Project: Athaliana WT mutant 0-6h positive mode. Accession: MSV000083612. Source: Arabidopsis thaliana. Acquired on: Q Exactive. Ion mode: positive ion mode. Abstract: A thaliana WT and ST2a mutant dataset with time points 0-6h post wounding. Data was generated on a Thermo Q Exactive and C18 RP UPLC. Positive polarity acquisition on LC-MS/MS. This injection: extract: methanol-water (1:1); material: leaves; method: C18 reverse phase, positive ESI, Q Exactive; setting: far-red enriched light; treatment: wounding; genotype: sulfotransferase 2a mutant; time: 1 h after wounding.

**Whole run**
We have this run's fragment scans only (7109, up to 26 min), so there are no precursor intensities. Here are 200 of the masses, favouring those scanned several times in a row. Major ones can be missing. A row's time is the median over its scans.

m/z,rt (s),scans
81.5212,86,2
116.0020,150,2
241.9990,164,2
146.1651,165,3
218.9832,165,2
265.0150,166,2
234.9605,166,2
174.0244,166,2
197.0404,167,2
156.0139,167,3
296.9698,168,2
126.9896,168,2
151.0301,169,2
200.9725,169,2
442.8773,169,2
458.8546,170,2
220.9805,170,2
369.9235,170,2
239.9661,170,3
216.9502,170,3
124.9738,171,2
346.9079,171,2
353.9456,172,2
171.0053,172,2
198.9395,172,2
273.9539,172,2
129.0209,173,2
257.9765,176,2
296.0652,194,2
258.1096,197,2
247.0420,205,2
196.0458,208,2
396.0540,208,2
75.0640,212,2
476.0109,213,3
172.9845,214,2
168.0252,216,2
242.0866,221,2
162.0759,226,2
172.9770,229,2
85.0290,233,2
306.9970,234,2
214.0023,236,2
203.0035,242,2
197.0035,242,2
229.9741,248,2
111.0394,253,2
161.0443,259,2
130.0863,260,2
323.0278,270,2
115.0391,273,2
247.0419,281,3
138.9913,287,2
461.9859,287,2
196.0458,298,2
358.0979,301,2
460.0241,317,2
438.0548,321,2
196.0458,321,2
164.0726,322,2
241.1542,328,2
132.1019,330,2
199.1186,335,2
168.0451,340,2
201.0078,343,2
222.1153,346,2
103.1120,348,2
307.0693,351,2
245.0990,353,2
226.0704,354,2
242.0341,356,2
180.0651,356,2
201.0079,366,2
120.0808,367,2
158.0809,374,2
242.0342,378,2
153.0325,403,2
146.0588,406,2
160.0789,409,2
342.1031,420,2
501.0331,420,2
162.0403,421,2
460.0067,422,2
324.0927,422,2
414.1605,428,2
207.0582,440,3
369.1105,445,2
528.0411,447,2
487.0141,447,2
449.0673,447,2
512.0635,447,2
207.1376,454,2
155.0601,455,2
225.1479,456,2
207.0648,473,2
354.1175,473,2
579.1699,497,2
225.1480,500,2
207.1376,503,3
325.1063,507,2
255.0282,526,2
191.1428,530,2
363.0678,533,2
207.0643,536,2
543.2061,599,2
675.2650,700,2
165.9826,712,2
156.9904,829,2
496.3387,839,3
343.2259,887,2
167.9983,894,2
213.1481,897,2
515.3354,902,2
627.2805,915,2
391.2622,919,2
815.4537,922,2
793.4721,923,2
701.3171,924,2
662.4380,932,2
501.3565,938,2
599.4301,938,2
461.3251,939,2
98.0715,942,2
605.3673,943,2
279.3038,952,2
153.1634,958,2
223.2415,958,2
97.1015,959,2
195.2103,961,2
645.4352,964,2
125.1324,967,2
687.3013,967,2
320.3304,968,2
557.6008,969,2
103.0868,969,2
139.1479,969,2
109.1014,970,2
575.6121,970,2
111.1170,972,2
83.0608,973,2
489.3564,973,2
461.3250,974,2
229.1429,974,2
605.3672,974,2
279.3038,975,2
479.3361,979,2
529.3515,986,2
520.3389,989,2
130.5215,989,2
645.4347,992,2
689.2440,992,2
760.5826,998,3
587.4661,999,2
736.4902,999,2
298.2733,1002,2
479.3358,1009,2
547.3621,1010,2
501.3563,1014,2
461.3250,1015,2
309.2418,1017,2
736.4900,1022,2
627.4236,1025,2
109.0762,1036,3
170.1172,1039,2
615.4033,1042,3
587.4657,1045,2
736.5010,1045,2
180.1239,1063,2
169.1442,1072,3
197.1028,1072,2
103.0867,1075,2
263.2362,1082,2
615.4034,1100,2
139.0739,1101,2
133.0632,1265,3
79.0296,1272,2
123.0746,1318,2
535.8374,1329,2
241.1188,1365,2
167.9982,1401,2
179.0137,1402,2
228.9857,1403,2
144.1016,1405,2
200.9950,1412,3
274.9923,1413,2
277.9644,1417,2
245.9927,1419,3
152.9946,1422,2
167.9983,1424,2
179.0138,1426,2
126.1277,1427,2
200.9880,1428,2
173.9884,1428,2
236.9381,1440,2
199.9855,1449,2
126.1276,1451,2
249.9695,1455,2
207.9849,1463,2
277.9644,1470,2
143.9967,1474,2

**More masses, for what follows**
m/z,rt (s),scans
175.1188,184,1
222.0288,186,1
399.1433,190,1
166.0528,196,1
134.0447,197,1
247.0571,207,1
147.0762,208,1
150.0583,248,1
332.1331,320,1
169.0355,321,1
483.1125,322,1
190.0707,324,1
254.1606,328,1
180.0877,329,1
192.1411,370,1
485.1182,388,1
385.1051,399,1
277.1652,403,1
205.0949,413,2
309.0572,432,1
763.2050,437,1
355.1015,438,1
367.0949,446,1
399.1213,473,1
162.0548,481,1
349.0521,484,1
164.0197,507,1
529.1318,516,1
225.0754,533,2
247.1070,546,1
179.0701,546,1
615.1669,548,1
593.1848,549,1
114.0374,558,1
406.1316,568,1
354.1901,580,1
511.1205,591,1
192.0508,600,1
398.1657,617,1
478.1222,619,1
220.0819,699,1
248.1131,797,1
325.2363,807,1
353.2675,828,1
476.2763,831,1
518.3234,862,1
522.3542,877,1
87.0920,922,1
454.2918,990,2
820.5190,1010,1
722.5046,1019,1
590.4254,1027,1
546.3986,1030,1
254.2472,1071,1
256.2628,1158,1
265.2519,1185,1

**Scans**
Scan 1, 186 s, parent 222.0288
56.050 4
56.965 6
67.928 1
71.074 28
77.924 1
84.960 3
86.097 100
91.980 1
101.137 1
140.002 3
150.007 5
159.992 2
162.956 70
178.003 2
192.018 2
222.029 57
[M+K]+ of C5H14NO4P; a weak lead is Phosphocholine, C[N+](C)(C)CCOP(=O)([O-])O or something close to it.
Peaks:
- 222.029 C5H14KNO4P+ precursor
- 162.956 C2H5KO4P+ (C3H9N lost)
- 86.097 C5H12N+
- 56.050 C3H6N+
Candidates for C5H14NO4P [M+K]+, with the chance of each:
- Phosphocholine, C[N+](C)(C)CCOP(=O)([O-])O (0.45)
- not listed (0.55)

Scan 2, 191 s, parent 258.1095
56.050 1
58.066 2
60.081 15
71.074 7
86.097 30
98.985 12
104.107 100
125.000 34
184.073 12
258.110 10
[M+H]+ of Glycero-3-phosphocholine (C8H20NO6P); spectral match. C[N+](C)(C)CCOP(=O)([O-])OCC(O)CO. Class: Lipids and lipid-like molecules / Glycerophospholipids.
Peaks:
- 258.110 C8H21NO6P+ precursor
- 184.073 C5H15NO4P+ (C3H6O2 lost)
- 125.000 C2H6O4P+
- 104.107 C5H14NO+
- 98.985 H4O4P+
- 86.097 C5H12N+
- 60.081 C3H10N+
- 58.066 C3H8N+
- 56.050 C3H6N+

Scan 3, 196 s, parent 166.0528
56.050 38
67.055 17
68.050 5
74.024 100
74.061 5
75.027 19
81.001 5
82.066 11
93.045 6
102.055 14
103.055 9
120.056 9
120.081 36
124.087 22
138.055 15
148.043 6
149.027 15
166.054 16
Likely Methionine sulfoxide, C[S+]([O-])CCC(N)C(=O)O (C5H11NO3S, [M+H]+). Likely class: Carboxylic acids and derivatives.
Peaks:
- 166.054 C5H12NO3S+ precursor
- 149.027 C5H9O3S+ (NH3 lost)
- 148.043 C5H10NO2S+ (H2O lost)
- 102.055 C4H8NO2+ from *CCC(N)C(=O)O
- 82.066 C5H8N+
- 81.001 CH5O2S+ (C4H7NO lost)
- 74.061 C3H8NO+ (C2H4O2S lost)
- 74.024 C2H4NO2+ (C3H8OS lost)
- 68.050 C4H6N+
- 67.055 C5H7+
- 56.050 C3H6N+
Candidates for C5H11NO3S [M+H]+, with the chance of each:
- Methionine sulfoxide, C[S+]([O-])CCC(N)C(=O)O (0.83)
- not listed (0.17)

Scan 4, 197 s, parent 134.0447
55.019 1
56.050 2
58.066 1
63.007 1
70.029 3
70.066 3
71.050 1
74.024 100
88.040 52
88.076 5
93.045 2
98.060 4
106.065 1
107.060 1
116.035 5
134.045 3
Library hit: Aspartic acid; C4H7NO4; [M+H]+; NC(CC(=O)O)C(=O)O. Compound class: Organic acids and derivatives / Carboxylic acids and derivatives.
Peaks:
- 134.045 C4H8NO4+ precursor
- 116.035 C4H6NO3+ (H2O lost)
- 88.040 C3H6NO2+ (CH2O2 lost)
- 74.024 C2H4NO2+ (C2H4O2 lost)
- 70.029 C3H4NO+ (CH2O2 + H2O lost)

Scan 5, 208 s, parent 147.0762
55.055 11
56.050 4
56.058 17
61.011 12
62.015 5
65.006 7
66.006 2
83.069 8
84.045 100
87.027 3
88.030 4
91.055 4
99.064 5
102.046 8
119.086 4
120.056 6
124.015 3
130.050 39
[M+H]+ of C5H10N2O3; a weak lead is Glutamine, NC(=O)CCC(N)C(=O)O or something close to it. Likely class: Carboxylic acids and derivatives.
Peaks:
- 130.050 C5H8NO3+ (NH3 lost)
- 84.045 C4H6NO+ (CH5NO2 lost)
- 56.050 C3H6N+ (C2H5NO3 lost)
- 55.055 C4H7+ (CH4N2O3 lost)
Candidates for C5H10N2O3 [M+H]+, with the chance of each:
- Glutamine, NC(=O)CCC(N)C(=O)O (0.40)
- not listed (0.60)

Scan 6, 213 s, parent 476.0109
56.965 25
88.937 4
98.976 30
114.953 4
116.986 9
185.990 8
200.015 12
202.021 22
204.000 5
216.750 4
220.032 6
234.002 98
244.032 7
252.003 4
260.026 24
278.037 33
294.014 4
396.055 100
C12H23NO10S3, [M+K]+: Glucoraphanin or an isomer (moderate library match). CS(=O)CCCCC(=NOS(=O)(=O)O)SC1OC(CO)C(O)C(O)C1O. Compound class: Organooxygen compounds.
Peaks:
- 396.055 C12H23KNO7S2+ (SO3 lost)
- 278.037 C6H16NO7S2+
- 260.026 C6H14NO6S2+
- 200.015 C6H11KNO2S+

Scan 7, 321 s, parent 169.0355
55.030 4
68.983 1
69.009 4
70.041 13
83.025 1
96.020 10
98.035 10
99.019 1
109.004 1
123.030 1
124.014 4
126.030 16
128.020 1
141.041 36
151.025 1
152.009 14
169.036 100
Uric acid, C5H4N4O3, [M+H]+, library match (level 2). SMILES O=c1[nH]c(=O)c2[nH]c(=O)[nH]c2[nH]1. Class: Organoheterocyclic compounds > Imidazopyrimidines.
Peaks:
- 169.036 C5H5N4O3+ precursor
- 151.025 C5H3N4O2+ (H2O lost)
- 141.041 C4H5N4O2+ (CO lost)
- 126.030 C4H4N3O2+ (HNCO lost)
- 124.014 C4H2N3O2+ (CH3NO lost)
- 123.030 C4H3N4O+ (CH2O2 lost)
- 99.019 C3H3N2O2+ (C2H2N2O lost)
- 98.035 C3H4N3O+ (C2HNO2 lost)
- 96.020 C3H2N3O+ (C2H3NO2 lost)
- 83.025 C3H3N2O+ (C2H2N2O2 lost)
- 69.009 C2HN2O+
- 55.030 C2H3N2+

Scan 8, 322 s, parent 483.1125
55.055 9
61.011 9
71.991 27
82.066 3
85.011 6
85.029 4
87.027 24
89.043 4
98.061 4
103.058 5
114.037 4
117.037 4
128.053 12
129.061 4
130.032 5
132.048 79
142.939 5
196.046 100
[M+NH4]+ of C14H27NO10S3; a weak lead is (Methylsulfinyl)hexyl glucosinolate, C[S+]([O-])CCCCCCC(=NOS(=O)(=O)O)SC1OC(CO)C(O)C(O)C1O or something close to it. Likely class: Organooxygen compounds.
Peaks:
- 132.048 C5H10NOS+
- 130.032 C5H8NOS+
- 128.053 C6H10NS+
- 114.037 C5H8NS+
- 103.058 C5H11S+
- 98.061 C5H8NO+
- 87.027 C4H7S+
- 85.011 C4H5S+
- 71.991 C2H2NS+
- 61.011 C2H5S+
- 55.055 C4H7+
Candidates for C14H27NO10S3 [M+NH4]+, with the chance of each:
- (Methylsulfinyl)hexyl glucosinolate, C[S+]([O-])CCCCCCC(=NOS(=O)(=O)O)SC1OC(CO)C(O)C(O)C1O (0.15)
- not listed (0.85)

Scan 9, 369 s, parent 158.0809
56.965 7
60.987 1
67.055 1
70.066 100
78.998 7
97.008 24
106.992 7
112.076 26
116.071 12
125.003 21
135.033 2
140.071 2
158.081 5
Likely N-acetylproline, CC(=O)N1CCCC1C(=O)O (C7H11NO3, [M+H]+). Likely class: Carboxylic acids and derivatives.
Peaks:
- 158.081 C7H12NO3+ precursor
- 116.071 C5H10NO2+ (C2H2O lost)
- 112.076 C6H10NO+ (CH2O2 lost)
- 70.066 C4H8N+ pyrrolinium (proline/pyrrolidine immonium)
Candidates for C7H11NO3 [M+H]+, with the chance of each:
- N-acetylproline, CC(=O)N1CCCC1C(=O)O (0.80)
- 2-acetamidopent-4-enoic acid, C=CCC(NC(C)=O)C(=O)O (0.03)
- not listed (0.17)

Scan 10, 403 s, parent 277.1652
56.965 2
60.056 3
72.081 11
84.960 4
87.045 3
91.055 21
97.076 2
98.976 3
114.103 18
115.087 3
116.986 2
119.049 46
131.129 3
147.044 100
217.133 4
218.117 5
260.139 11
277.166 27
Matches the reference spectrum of Coumaroyl agmatine. Formula C14H20N4O2, ion [M+H]+, structure C(N)(N)=NCCCCNC(=O)C=Cc1ccc(O)cc1. (Phenylpropanoids and polyketides > Cinnamic acids and derivatives).
Peaks:
- 277.166 C14H21N4O2+ precursor
- 260.139 C14H18N3O2+ (NH3 lost)
- 218.117 C13H16NO2+ from *CCCCNC(=O)C=Cc1ccc(O)cc1
- 217.133 C13H17N2O+ (CH4N2O lost)
- 147.044 C9H7O2+ coumaroyl acylium
- 131.129 C5H15N4+ from *NCCCCN=C(N)N
- 119.049 C8H7O+ from *C=Cc1ccc(O)cc1
- 115.087 C5H11N2O+
- 114.103 C5H12N3+ from *CCCCN=C(N)N
- 91.055 C7H7+ benzyl/tropylium
- 72.081 C4H10N+

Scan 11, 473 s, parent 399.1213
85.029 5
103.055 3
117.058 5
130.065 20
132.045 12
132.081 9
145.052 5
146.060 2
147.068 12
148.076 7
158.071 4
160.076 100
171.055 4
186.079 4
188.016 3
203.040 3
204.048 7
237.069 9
[M+H]+ of C17H22N2O7S; a weak lead is COc1cccc2[nH]cc(CC(=NO)SC3OC(CO)C(O)C(O)C3O)c12 or something close to it.
Peaks:
- 237.069 C11H13N2O2S+
- 204.048 C11H10NOS+
- 171.055 C10H7N2O+
- 160.076 C10H10NO+
- 148.076 C9H10NO+
- 147.068 C9H9NO+•
- 132.081 C9H10N+
- 132.045 C8H6NO+
- 130.065 C9H8N+
- 85.029 C4H5O2+
Candidates for C17H22N2O7S [M+H]+, with the chance of each:
- COc1cccc2[nH]cc(CC(=NO)SC3OC(CO)C(O)C(O)C3O)c12 (0.26)
- COc1cccc2[nH]cc(CC(S)=NOC3OC(CO)C(O)C(O)C3O)c12 (in silico) (0.04)
- not listed (0.70)

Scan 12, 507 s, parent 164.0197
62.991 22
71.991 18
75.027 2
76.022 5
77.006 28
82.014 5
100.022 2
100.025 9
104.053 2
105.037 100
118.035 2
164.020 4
[M+H]+ of C5H9NOS2; a weak lead is Iberin, C[S+]([O-])CCCN=C=S or something close to it. Likely class: Sulfoxides.
Peaks:
- 164.020 C5H10NOS2+ precursor
- 105.037 C4H9OS+ (CHNS lost)
- 77.006 C2H5OS+ (C3H5NS lost)
- 76.022 C2H6NS+ (C3H4OS lost)
- 71.991 C2H2NS+ (C3H8OS lost)
- 62.991 CH3OS+
Candidates for C5H9NOS2 [M+H]+, with the chance of each:
- Iberin, C[S+]([O-])CCCN=C=S (0.46)
- not listed (0.54)

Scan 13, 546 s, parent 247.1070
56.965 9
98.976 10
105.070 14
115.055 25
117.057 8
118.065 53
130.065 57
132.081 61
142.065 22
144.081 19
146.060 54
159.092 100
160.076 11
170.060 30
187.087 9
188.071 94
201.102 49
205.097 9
Level 2: N-Acetyltryptophan | C13H14N2O3 | [M+H]+ | CC(O)=NC(Cc1c[nH]c2ccccc12)C(=O)O. (Carboxylic acids and derivatives).
Peaks:
- 205.097 C11H13N2O2+ (C2H2O lost)
- 201.102 C12H13N2O+ (CH2O2 lost)
- 188.071 C11H10NO2+ from *C(Cc1c[nH]c2ccccc12)C(=O)O
- 187.087 C11H11N2O+ (C2H4O2 lost)
- 170.060 C11H8NO+ (C2H7NO2 lost)
- 160.076 C10H10NO+ (C3H5NO2 lost)
- 159.092 C10H11N2+ tryptophan immonium
- 146.060 C9H8NO+
- 144.081 C10H10N+
- 142.065 C10H8N+
- 132.081 C9H10N+ from *Cc1c[nH]c2ccccc12
- 130.065 C9H8N+ indolylmethyl (quinolinium)
- 118.065 C8H8N+ from *c1c[nH]c2ccccc12
- 115.055 C9H7+

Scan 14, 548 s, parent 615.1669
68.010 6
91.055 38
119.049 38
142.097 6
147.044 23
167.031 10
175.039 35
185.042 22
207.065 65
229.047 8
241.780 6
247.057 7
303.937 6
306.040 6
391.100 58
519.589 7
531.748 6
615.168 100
[M+Na]+ of C28H32O14; a weak lead is COc1cc(C=CC(=O)OC2OC(CO)C(O)C(OC(=O)C=Cc3cc(OC)c(O)c(OC)c3)C2O)cc(OC)c1O or something close to it. Likely class: Cinnamic acids and derivatives.
Peaks:
- 615.168 C28H32NaO14+ precursor
- 391.100 C17H20NaO9+
- 247.057 C11H12NaO5+
- 229.047 C11H10NaO4+
- 207.065 C11H11O4+
- 185.042 C6H10NaO5+
- 175.039 C10H7O3+
- 167.031 C6H8NaO4+
- 147.044 C9H7O2+
- 119.049 C8H7O+
- 91.055 C7H7+

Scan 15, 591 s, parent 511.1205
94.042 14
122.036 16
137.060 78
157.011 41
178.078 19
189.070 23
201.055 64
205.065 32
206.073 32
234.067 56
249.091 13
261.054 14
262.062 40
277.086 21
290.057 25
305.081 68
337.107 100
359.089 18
[M+Na]+ of C24H24O11; a weak lead is COc1cc(C2Oc3c(OC)cc(C=CC(=O)OC(CC(=O)O)C(=O)O)cc3C2CO)ccc1O or something close to it. Likely class: 2-arylbenzofuran flavonoids.
Peaks:
- 359.089 C20H16NaO5+
- 277.086 C18H13O3+
- 262.062 C17H10O3+•
- 261.054 C17H9O3+
- 234.067 C16H10O2+•
- 206.073 C15H10O+•
- 205.065 C15H9O+
- 201.055 C12H9O3+
- 189.070 C15H9+
- 178.078 C14H10+•
- 157.011 C4H6NaO5+
- 137.060 C8H9O2+
- 122.036 C7H6O2+•
- 94.042 C6H6O+•
Candidates for C24H24O11 [M+Na]+, with the chance of each:
- COc1cc(C2Oc3c(OC)cc(C=CC(=O)OC(CC(=O)O)C(=O)O)cc3C2CO)ccc1O (0.44)
- not listed (0.56)

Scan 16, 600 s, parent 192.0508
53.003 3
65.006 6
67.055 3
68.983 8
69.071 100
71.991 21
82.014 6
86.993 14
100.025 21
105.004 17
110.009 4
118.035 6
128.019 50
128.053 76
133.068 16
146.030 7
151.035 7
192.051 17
[M+H]+ of C7H13NOS2; a weak lead is 1-isothiocyanato-5-(methylsulfinyl)pentane, C[S+]([O-])CCCCCN=C=S or something close to it. Likely class: Sulfoxides.
Peaks:
- 192.051 C7H14NOS2+ precursor
- 133.068 C6H13OS+ (CHNS lost)
- 128.053 C6H10NS+ (CH4OS lost)
- 71.991 C2H2NS+
- 69.071 C5H9+
- 65.006 CH5OS+
Candidates for C7H13NOS2 [M+H]+, with the chance of each:
- 1-isothiocyanato-5-(methylsulfinyl)pentane, C[S+]([O-])CCCCCN=C=S (0.46)
- not listed (0.54)

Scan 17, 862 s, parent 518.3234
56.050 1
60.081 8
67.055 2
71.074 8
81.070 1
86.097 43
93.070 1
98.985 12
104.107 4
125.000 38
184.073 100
[M+H]+ of LPC 18:3, C26H48NO7P (rule-based lipid annotation). The chain is known only by its carbons and double bonds.
Peaks:
- 184.073 C5H15NO4P+
- 125.000 C2H6O4P+
- 98.985 H4O4P+
- 86.097 C5H12N+
- 60.081 C3H10N+

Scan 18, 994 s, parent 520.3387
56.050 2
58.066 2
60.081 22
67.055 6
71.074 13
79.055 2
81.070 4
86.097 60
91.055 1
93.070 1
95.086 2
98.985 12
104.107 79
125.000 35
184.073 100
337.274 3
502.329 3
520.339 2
LPC 18:2, C26H50NO7P, [M+H]+; lysophosphatidylcholine by its class-specific fragments. The chain is known only by its carbons and double bonds.
Peaks:
- 520.339 C26H51NO7P+ precursor
- 184.073 C5H15NO4P+
- 125.000 C2H6O4P+
- 104.107 C5H14NO+
- 98.985 H4O4P+
- 86.097 C5H12N+
- 67.055 C5H7+
- 60.081 C3H10N+

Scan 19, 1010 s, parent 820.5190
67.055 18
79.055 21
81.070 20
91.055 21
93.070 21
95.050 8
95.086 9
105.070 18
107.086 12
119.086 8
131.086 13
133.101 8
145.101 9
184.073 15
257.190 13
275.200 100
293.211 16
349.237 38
[M+NH4]+ of C45H70O12; a weak lead is arabidopside B, CCC=CCC1C(=O)C=CC1CCCCCCCC(=O)OCC(COC1OC(CO)C(O)C(O)C1O)OC(=O)CCCCCCCC1C=CC(=O)C1CC=CCC or something close to it.
Peaks:
- 349.237 C21H33O4+
- 293.211 C18H29O3+
- 275.200 C18H27O2+
- 145.101 C11H13+
- 133.101 C10H13+
- 131.086 C10H11+
- 119.086 C9H11+
- 107.086 C8H11+
- 105.070 C8H9+
- 95.086 C7H11+
- 95.050 C6H7O+
- 93.070 C7H9+
- 91.055 C7H7+
- 81.070 C6H9+
- 79.055 C6H7+
- 67.055 C5H7+
Candidates for C45H70O12 [M+NH4]+, with the chance of each:
- arabidopside B, CCC=CCC1C(=O)C=CC1CCCCCCCC(=O)OCC(COC1OC(CO)C(O)C(O)C1O)OC(=O)CCCCCCCC1C=CC(=O)C1CC=CCC (0.30)
- not listed (0.70)

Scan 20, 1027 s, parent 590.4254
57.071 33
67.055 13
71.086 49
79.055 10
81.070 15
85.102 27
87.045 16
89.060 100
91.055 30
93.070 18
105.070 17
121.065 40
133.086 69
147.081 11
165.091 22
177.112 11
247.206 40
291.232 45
[M+NH4]+ of C31H56O9; a weak lead is CCCCCCCCCc1ccc(OCCOCCOCCOCCOCCOCCOCCOCCO)cc1 or something close to it. Likely class: Phenol ethers.
Peaks:
- 291.232 C19H31O2+
- 247.206 C17H27O+
- 165.091 C10H13O2+
- 147.081 C10H11O+
- 121.065 C8H9O+
- 105.070 C8H9+
- 93.070 C7H9+
- 91.055 C7H7+
- 87.045 C4H7O2+
- 85.102 C6H13+
- 81.070 C6H9+
- 79.055 C6H7+
- 71.086 C5H11+
- 67.055 C5H7+
- 57.071 C4H9+
Candidates for C31H56O9 [M+NH4]+, with the chance of each:
- CCCCCCCCCc1ccc(OCCOCCOCCOCCOCCOCCOCCOCCO)cc1 (0.24)
- CCCCCCC(C)(C)c1ccc(OCCOCCOCCOCCOCCOCCOCCOCCO)cc1 (0.07)
- CCC(C)CCC(CC)c1ccc(OCCOCCOCCOCCOCCOCCOCCOCCO)cc1 (0.03)
- not listed (0.66)

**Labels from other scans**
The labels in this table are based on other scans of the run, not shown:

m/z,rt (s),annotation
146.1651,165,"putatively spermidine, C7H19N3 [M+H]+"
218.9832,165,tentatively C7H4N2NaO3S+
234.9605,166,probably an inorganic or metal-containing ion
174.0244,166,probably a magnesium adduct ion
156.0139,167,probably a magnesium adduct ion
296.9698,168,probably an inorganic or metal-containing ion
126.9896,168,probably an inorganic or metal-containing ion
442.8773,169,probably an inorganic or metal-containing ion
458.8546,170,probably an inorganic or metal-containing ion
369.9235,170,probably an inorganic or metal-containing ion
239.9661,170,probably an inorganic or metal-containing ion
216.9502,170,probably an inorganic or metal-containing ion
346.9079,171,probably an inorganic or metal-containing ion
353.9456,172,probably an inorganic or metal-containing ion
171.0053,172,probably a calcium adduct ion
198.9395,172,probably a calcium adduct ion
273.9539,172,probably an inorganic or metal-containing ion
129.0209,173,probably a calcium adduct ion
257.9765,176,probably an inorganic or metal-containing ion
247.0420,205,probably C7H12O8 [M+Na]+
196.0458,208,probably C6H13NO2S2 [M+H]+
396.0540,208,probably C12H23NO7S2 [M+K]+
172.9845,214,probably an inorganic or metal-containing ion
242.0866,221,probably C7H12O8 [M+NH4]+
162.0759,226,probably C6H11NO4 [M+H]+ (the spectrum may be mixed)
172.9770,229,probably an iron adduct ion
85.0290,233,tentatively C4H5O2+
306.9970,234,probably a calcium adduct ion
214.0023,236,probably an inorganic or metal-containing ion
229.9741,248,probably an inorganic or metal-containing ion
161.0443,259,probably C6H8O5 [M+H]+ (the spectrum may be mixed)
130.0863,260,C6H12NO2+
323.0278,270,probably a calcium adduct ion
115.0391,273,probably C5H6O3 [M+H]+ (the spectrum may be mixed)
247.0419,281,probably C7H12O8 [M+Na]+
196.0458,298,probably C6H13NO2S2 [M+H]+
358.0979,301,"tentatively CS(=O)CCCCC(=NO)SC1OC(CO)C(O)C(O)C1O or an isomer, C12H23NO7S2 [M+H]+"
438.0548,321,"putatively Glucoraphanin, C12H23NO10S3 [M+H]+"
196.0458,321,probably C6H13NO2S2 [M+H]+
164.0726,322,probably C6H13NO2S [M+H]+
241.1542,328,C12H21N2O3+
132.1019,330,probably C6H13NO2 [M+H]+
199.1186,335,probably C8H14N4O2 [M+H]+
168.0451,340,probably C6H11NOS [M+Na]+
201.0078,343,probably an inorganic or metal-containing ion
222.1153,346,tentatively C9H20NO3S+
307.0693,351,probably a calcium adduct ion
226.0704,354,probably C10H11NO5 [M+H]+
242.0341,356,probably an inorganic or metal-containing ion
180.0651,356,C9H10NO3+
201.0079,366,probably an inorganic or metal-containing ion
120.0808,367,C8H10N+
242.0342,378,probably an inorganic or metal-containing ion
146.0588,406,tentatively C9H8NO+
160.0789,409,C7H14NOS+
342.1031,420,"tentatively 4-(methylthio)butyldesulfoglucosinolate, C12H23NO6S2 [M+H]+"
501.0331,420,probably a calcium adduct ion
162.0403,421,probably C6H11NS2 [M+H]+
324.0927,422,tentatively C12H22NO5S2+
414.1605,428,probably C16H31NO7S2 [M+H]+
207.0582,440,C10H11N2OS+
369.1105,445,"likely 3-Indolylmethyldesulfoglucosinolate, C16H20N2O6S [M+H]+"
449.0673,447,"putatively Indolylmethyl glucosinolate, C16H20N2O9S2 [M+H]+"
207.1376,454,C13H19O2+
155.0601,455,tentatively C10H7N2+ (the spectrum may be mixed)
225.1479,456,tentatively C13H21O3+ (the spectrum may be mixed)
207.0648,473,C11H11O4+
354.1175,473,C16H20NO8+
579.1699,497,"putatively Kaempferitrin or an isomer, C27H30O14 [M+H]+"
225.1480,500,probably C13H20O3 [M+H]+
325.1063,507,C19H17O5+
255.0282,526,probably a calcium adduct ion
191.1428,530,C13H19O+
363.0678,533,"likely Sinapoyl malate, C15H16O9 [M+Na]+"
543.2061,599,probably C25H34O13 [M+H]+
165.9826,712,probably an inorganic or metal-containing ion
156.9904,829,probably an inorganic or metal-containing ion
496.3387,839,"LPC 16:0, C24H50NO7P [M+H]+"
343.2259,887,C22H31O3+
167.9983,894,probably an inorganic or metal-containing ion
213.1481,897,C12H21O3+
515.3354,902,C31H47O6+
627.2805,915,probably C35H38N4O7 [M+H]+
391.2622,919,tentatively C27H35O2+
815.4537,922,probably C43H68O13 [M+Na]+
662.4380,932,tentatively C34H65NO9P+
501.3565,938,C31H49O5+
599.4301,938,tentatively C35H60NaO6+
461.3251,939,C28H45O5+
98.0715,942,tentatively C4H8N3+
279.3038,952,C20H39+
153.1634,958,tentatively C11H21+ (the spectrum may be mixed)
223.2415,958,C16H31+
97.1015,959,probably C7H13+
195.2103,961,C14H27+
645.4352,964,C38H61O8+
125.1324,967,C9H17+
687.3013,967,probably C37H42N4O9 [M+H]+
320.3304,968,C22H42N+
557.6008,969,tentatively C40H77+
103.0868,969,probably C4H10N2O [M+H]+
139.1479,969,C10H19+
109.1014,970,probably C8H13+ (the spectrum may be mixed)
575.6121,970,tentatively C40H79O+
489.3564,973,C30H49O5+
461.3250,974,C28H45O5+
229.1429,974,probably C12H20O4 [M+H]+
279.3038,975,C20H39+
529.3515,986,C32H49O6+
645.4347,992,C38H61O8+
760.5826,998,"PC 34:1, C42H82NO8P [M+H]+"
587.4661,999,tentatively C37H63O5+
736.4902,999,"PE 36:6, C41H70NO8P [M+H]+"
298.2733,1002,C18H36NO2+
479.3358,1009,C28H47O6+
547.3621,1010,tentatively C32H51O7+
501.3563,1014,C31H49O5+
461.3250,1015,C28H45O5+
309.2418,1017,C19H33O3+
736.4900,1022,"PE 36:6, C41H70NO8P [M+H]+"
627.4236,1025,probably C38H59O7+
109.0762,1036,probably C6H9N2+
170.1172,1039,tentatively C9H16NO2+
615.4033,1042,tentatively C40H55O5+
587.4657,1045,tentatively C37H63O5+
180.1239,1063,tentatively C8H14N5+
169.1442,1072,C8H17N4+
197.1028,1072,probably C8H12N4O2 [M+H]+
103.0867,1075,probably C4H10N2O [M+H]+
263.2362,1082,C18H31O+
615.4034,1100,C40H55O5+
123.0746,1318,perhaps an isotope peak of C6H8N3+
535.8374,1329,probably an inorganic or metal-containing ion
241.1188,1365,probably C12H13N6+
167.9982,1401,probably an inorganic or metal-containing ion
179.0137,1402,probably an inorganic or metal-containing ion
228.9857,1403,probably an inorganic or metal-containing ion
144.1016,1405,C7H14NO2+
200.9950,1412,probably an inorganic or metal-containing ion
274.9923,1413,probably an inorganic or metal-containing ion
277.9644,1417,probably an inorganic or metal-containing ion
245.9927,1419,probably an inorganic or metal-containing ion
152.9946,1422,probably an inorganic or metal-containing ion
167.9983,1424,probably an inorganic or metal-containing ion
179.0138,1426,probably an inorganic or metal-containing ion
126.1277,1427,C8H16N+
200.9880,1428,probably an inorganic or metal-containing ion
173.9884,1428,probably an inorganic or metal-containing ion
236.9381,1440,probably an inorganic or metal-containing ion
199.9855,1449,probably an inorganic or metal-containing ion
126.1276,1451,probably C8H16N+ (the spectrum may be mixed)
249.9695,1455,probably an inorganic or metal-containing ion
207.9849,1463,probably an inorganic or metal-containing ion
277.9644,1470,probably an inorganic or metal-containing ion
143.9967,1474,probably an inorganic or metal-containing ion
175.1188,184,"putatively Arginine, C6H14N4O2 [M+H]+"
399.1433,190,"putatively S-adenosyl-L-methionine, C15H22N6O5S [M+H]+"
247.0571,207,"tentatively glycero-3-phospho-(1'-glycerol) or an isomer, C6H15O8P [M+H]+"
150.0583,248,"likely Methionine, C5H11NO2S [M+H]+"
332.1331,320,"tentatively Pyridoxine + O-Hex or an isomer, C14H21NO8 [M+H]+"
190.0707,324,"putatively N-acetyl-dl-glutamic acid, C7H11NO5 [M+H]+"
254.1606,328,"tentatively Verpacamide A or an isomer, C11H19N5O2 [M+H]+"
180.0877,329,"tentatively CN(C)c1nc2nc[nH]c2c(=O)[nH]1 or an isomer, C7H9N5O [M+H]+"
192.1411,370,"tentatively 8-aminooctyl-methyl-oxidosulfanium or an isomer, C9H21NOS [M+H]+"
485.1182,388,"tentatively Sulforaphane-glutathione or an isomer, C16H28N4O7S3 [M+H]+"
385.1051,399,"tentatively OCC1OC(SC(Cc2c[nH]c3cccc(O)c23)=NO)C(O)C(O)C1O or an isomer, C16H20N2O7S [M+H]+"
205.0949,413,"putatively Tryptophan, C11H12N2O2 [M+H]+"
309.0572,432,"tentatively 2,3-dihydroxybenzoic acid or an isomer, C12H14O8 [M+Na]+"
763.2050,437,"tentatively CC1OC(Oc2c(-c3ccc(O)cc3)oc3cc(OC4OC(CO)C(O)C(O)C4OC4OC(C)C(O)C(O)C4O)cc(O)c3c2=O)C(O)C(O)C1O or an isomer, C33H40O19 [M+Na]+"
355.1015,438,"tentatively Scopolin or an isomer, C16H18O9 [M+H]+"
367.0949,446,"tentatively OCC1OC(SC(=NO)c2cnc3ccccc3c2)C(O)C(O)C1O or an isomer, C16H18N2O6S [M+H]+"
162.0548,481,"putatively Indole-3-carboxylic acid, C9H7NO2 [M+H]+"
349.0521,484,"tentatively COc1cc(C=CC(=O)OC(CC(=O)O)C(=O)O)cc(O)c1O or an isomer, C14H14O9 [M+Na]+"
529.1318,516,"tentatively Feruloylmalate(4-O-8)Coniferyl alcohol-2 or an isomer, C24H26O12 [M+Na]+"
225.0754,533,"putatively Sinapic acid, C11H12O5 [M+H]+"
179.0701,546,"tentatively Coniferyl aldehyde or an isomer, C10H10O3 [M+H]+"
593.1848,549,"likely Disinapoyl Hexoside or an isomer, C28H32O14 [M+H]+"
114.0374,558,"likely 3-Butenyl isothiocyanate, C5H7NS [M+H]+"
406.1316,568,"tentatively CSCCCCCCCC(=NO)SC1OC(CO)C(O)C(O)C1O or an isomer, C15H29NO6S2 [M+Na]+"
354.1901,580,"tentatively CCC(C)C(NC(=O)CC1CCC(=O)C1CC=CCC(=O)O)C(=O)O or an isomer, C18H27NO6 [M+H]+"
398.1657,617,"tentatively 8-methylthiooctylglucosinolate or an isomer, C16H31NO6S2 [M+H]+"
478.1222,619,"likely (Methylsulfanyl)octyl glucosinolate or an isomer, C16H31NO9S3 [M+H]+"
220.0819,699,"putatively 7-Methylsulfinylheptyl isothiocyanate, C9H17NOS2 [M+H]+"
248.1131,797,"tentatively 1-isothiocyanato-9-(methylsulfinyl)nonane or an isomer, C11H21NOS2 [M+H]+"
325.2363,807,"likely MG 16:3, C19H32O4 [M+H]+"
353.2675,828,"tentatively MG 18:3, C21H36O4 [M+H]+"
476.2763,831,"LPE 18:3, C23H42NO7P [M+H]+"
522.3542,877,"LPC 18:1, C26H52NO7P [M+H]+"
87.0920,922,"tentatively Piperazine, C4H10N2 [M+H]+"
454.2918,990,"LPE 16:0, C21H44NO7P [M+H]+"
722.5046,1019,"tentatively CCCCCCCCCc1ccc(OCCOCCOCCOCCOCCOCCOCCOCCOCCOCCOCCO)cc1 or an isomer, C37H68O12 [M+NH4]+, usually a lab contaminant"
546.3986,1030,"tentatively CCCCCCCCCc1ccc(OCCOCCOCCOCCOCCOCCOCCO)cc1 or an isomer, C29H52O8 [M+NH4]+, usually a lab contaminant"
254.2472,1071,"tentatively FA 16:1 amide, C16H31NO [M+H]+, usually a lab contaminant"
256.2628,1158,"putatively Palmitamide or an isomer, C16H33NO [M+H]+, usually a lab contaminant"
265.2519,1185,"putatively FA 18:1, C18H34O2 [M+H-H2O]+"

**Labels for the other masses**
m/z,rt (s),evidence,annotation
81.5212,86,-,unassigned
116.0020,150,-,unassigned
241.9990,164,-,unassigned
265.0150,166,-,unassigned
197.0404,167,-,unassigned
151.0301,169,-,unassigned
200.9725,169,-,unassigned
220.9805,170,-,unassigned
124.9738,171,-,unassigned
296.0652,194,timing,probably [M+K]+ of the molecule that gives 258.1096 (putatively Glycero-3-phosphocholine)
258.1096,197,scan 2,"putatively Glycero-3-phosphocholine, C8H20NO6P [M+H]+"
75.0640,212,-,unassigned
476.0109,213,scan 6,"tentatively Glucoraphanin or an isomer, C12H23NO10S3 [M+K]+"
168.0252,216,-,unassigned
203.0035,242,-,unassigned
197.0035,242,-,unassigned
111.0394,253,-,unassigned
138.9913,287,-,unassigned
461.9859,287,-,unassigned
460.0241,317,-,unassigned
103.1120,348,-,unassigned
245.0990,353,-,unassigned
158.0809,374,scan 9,"likely N-acetylproline, C7H11NO3 [M+H]+"
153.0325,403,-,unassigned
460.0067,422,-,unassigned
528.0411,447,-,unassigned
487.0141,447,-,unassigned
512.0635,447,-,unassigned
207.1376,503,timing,probably [M+H-H2O]+ of the molecule that gives 225.1480 (C13H20O3)
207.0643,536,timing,probably [M+H-H2O]+ of the molecule that gives 225.0754 (putatively Sinapic acid)
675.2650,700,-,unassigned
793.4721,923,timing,probably [M+H]+ of the molecule that gives 815.4537 (C43H68O13)
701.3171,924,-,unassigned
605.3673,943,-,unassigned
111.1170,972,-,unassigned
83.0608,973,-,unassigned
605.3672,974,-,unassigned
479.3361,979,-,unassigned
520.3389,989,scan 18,"LPC 18:2, C26H50NO7P [M+H]+"
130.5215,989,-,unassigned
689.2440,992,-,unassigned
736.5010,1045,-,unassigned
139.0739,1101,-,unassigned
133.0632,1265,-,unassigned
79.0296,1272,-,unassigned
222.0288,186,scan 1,"tentatively Phosphocholine or an isomer, C5H14NO4P [M+K]+"
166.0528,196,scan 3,"likely Methionine sulfoxide, C5H11NO3S [M+H]+"
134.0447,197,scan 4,"putatively Aspartic acid, C4H7NO4 [M+H]+"
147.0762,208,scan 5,"tentatively Glutamine or an isomer, C5H10N2O3 [M+H]+"
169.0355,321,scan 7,"putatively Uric acid, C5H4N4O3 [M+H]+"
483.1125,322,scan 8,"tentatively (Methylsulfinyl)hexyl glucosinolate or an isomer, C14H27NO10S3 [M+NH4]+"
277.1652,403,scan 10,"putatively Coumaroyl agmatine, C14H20N4O2 [M+H]+"
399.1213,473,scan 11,"tentatively COc1cccc2[nH]cc(CC(=NO)SC3OC(CO)C(O)C(O)C3O)c12 or an isomer, C17H22N2O7S [M+H]+"
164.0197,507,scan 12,"tentatively Iberin or an isomer, C5H9NOS2 [M+H]+"
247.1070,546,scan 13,"putatively N-Acetyltryptophan, C13H14N2O3 [M+H]+"
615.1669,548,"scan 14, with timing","tentatively COc1cc(C=CC(=O)OC2OC(CO)C(O)C(OC(=O)C=Cc3cc(OC)c(O)c(OC)c3)C2O)cc(OC)c1O or an isomer, C28H32O14 [M+Na]+, though it may just be [M+Na]+ of the molecule that gives 593.1848 (likely Disinapoyl Hexoside or an isomer)"
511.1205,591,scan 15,"tentatively COc1cc(C2Oc3c(OC)cc(C=CC(=O)OC(CC(=O)O)C(=O)O)cc3C2CO)ccc1O or an isomer, C24H24O11 [M+Na]+"
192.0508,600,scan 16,"tentatively 1-isothiocyanato-5-(methylsulfinyl)pentane or an isomer, C7H13NOS2 [M+H]+"
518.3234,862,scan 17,"LPC 18:3, C26H48NO7P [M+H]+"
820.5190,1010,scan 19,"tentatively arabidopside B or an isomer, C45H70O12 [M+NH4]+"
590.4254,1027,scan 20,"tentatively CCCCCCCCCc1ccc(OCCOCCOCCOCCOCCOCCOCCOCCO)cc1 or an isomer, C31H56O9 [M+NH4]+, usually a lab contaminant"

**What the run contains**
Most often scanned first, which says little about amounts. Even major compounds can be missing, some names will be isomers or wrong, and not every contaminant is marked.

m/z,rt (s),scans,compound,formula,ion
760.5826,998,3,PC 34:1,C42H82NO8P,[M+H]+
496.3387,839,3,LPC 16:0,C24H50NO7P,[M+H]+
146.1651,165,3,putatively spermidine,C7H19N3,[M+H]+
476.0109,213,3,tentatively Glucoraphanin or an isomer,C12H23NO10S3,[M+K]+
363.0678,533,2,likely Sinapoyl malate,C15H16O9,[M+Na]+
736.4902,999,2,PE 36:6,C41H70NO8P,[M+H]+
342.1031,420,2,tentatively 4-(methylthio)butyldesulfoglucosinolate,C12H23NO6S2,[M+H]+
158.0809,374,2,likely N-acetylproline,C7H11NO3,[M+H]+
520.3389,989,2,LPC 18:2,C26H50NO7P,[M+H]+
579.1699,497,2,putatively Kaempferitrin or an isomer,C27H30O14,[M+H]+
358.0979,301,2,tentatively CS(=O)CCCCC(=NO)SC1OC(CO)C(O)C(O)C1O or an isomer,C12H23NO7S2,[M+H]+
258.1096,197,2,putatively Glycero-3-phosphocholine,C8H20NO6P,[M+H]+
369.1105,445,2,likely 3-Indolylmethyldesulfoglucosinolate,C16H20N2O6S,[M+H]+
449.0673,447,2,putatively Indolylmethyl glucosinolate,C16H20N2O9S2,[M+H]+
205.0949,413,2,putatively Tryptophan,C11H12N2O2,[M+H]+
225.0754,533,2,putatively Sinapic acid,C11H12O5,[M+H]+
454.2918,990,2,LPE 16:0,C21H44NO7P,[M+H]+
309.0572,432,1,"tentatively 2,3-dihydroxybenzoic acid or an isomer",C12H14O8,[M+Na]+
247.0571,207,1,tentatively glycero-3-phospho-(1'-glycerol) or an isomer,C6H15O8P,[M+H]+
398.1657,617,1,tentatively 8-methylthiooctylglucosinolate or an isomer,C16H31NO6S2,[M+H]+
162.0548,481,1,putatively Indole-3-carboxylic acid,C9H7NO2,[M+H]+
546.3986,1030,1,"tentatively CCCCCCCCCc1ccc(OCCOCCOCCOCCOCCOCCOCCO)cc1 or an isomer, usually a lab contaminant",C29H52O8,[M+NH4]+
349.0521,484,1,tentatively COc1cc(C=CC(=O)OC(CC(=O)O)C(=O)O)cc(O)c1O or an isomer,C14H14O9,[M+Na]+
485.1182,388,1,tentatively Sulforaphane-glutathione or an isomer,C16H28N4O7S3,[M+H]+
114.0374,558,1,likely 3-Butenyl isothiocyanate,C5H7NS,[M+H]+
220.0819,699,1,putatively 7-Methylsulfinylheptyl isothiocyanate,C9H17NOS2,[M+H]+
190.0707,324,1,putatively N-acetyl-dl-glutamic acid,C7H11NO5,[M+H]+
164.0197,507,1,tentatively Iberin or an isomer,C5H9NOS2,[M+H]+
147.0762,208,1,tentatively Glutamine or an isomer,C5H10N2O3,[M+H]+
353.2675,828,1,tentatively MG 18:3,C21H36O4,[M+H]+
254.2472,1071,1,"tentatively FA 16:1 amide, usually a lab contaminant",C16H31NO,[M+H]+
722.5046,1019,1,"tentatively CCCCCCCCCc1ccc(OCCOCCOCCOCCOCCOCCOCCOCCOCCOCCOCCO)cc1 or an isomer, usually a lab contaminant",C37H68O12,[M+NH4]+
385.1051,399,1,tentatively OCC1OC(SC(Cc2c[nH]c3cccc(O)c23)=NO)C(O)C(O)C1O or an isomer,C16H20N2O7S,[M+H]+
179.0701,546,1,tentatively Coniferyl aldehyde or an isomer,C10H10O3,[M+H]+
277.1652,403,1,putatively Coumaroyl agmatine,C14H20N4O2,[M+H]+
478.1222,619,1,likely (Methylsulfanyl)octyl glucosinolate or an isomer,C16H31NO9S3,[M+H]+
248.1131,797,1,tentatively 1-isothiocyanato-9-(methylsulfinyl)nonane or an isomer,C11H21NOS2,[M+H]+
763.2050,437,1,tentatively CC1OC(Oc2c(-c3ccc(O)cc3)oc3cc(OC4OC(CO)C(O)C(O)C4OC4OC(C)C(O)C(O)C4O)cc(O)c3c2=O)C(O)C(O)C1O or an isomer,C33H40O19,[M+Na]+
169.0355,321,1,putatively Uric acid,C5H4N4O3,[M+H]+
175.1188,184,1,putatively Arginine,C6H14N4O2,[M+H]+
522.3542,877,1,LPC 18:1,C26H52NO7P,[M+H]+
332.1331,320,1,tentatively Pyridoxine + O-Hex or an isomer,C14H21NO8,[M+H]+
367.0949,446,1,tentatively OCC1OC(SC(=NO)c2cnc3ccccc3c2)C(O)C(O)C1O or an isomer,C16H18N2O6S,[M+H]+
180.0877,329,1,tentatively CN(C)c1nc2nc[nH]c2c(=O)[nH]1 or an isomer,C7H9N5O,[M+H]+
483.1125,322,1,tentatively (Methylsulfinyl)hexyl glucosinolate or an isomer,C14H27NO10S3,[M+NH4]+
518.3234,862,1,LPC 18:3,C26H48NO7P,[M+H]+
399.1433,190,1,putatively S-adenosyl-L-methionine,C15H22N6O5S,[M+H]+
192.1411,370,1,tentatively 8-aminooctyl-methyl-oxidosulfanium or an isomer,C9H21NOS,[M+H]+
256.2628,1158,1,"putatively Palmitamide or an isomer, usually a lab contaminant",C16H33NO,[M+H]+
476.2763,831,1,LPE 18:3,C23H42NO7P,[M+H]+
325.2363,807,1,likely MG 16:3,C19H32O4,[M+H]+
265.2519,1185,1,putatively FA 18:1,C18H34O2,[M+H-H2O]+
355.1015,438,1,tentatively Scopolin or an isomer,C16H18O9,[M+H]+
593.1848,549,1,likely Disinapoyl Hexoside or an isomer,C28H32O14,[M+H]+
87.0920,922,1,tentatively Piperazine,C4H10N2,[M+H]+
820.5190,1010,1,tentatively arabidopside B or an isomer,C45H70O12,[M+NH4]+
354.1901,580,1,tentatively CCC(C)C(NC(=O)CC1CCC(=O)C1CC=CCC(=O)O)C(=O)O or an isomer,C18H27NO6,[M+H]+
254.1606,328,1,tentatively Verpacamide A or an isomer,C11H19N5O2,[M+H]+
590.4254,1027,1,"tentatively CCCCCCCCCc1ccc(OCCOCCOCCOCCOCCOCCOCCOCCO)cc1 or an isomer, usually a lab contaminant",C31H56O9,[M+NH4]+
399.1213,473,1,tentatively COc1cccc2[nH]cc(CC(=NO)SC3OC(CO)C(O)C(O)C3O)c12 or an isomer,C17H22N2O7S,[M+H]+
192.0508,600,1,tentatively 1-isothiocyanato-5-(methylsulfinyl)pentane or an isomer,C7H13NOS2,[M+H]+
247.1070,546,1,putatively N-Acetyltryptophan,C13H14N2O3,[M+H]+
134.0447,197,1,putatively Aspartic acid,C4H7NO4,[M+H]+
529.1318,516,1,tentatively Feruloylmalate(4-O-8)Coniferyl alcohol-2 or an isomer,C24H26O12,[M+Na]+
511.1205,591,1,tentatively COc1cc(C2Oc3c(OC)cc(C=CC(=O)OC(CC(=O)O)C(=O)O)cc3C2CO)ccc1O or an isomer,C24H24O11,[M+Na]+
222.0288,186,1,tentatively Phosphocholine or an isomer,C5H14NO4P,[M+K]+
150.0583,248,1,likely Methionine,C5H11NO2S,[M+H]+
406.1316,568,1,tentatively CSCCCCCCCC(=NO)SC1OC(CO)C(O)C(O)C1O or an isomer,C15H29NO6S2,[M+Na]+
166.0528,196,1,likely Methionine sulfoxide,C5H11NO3S,[M+H]+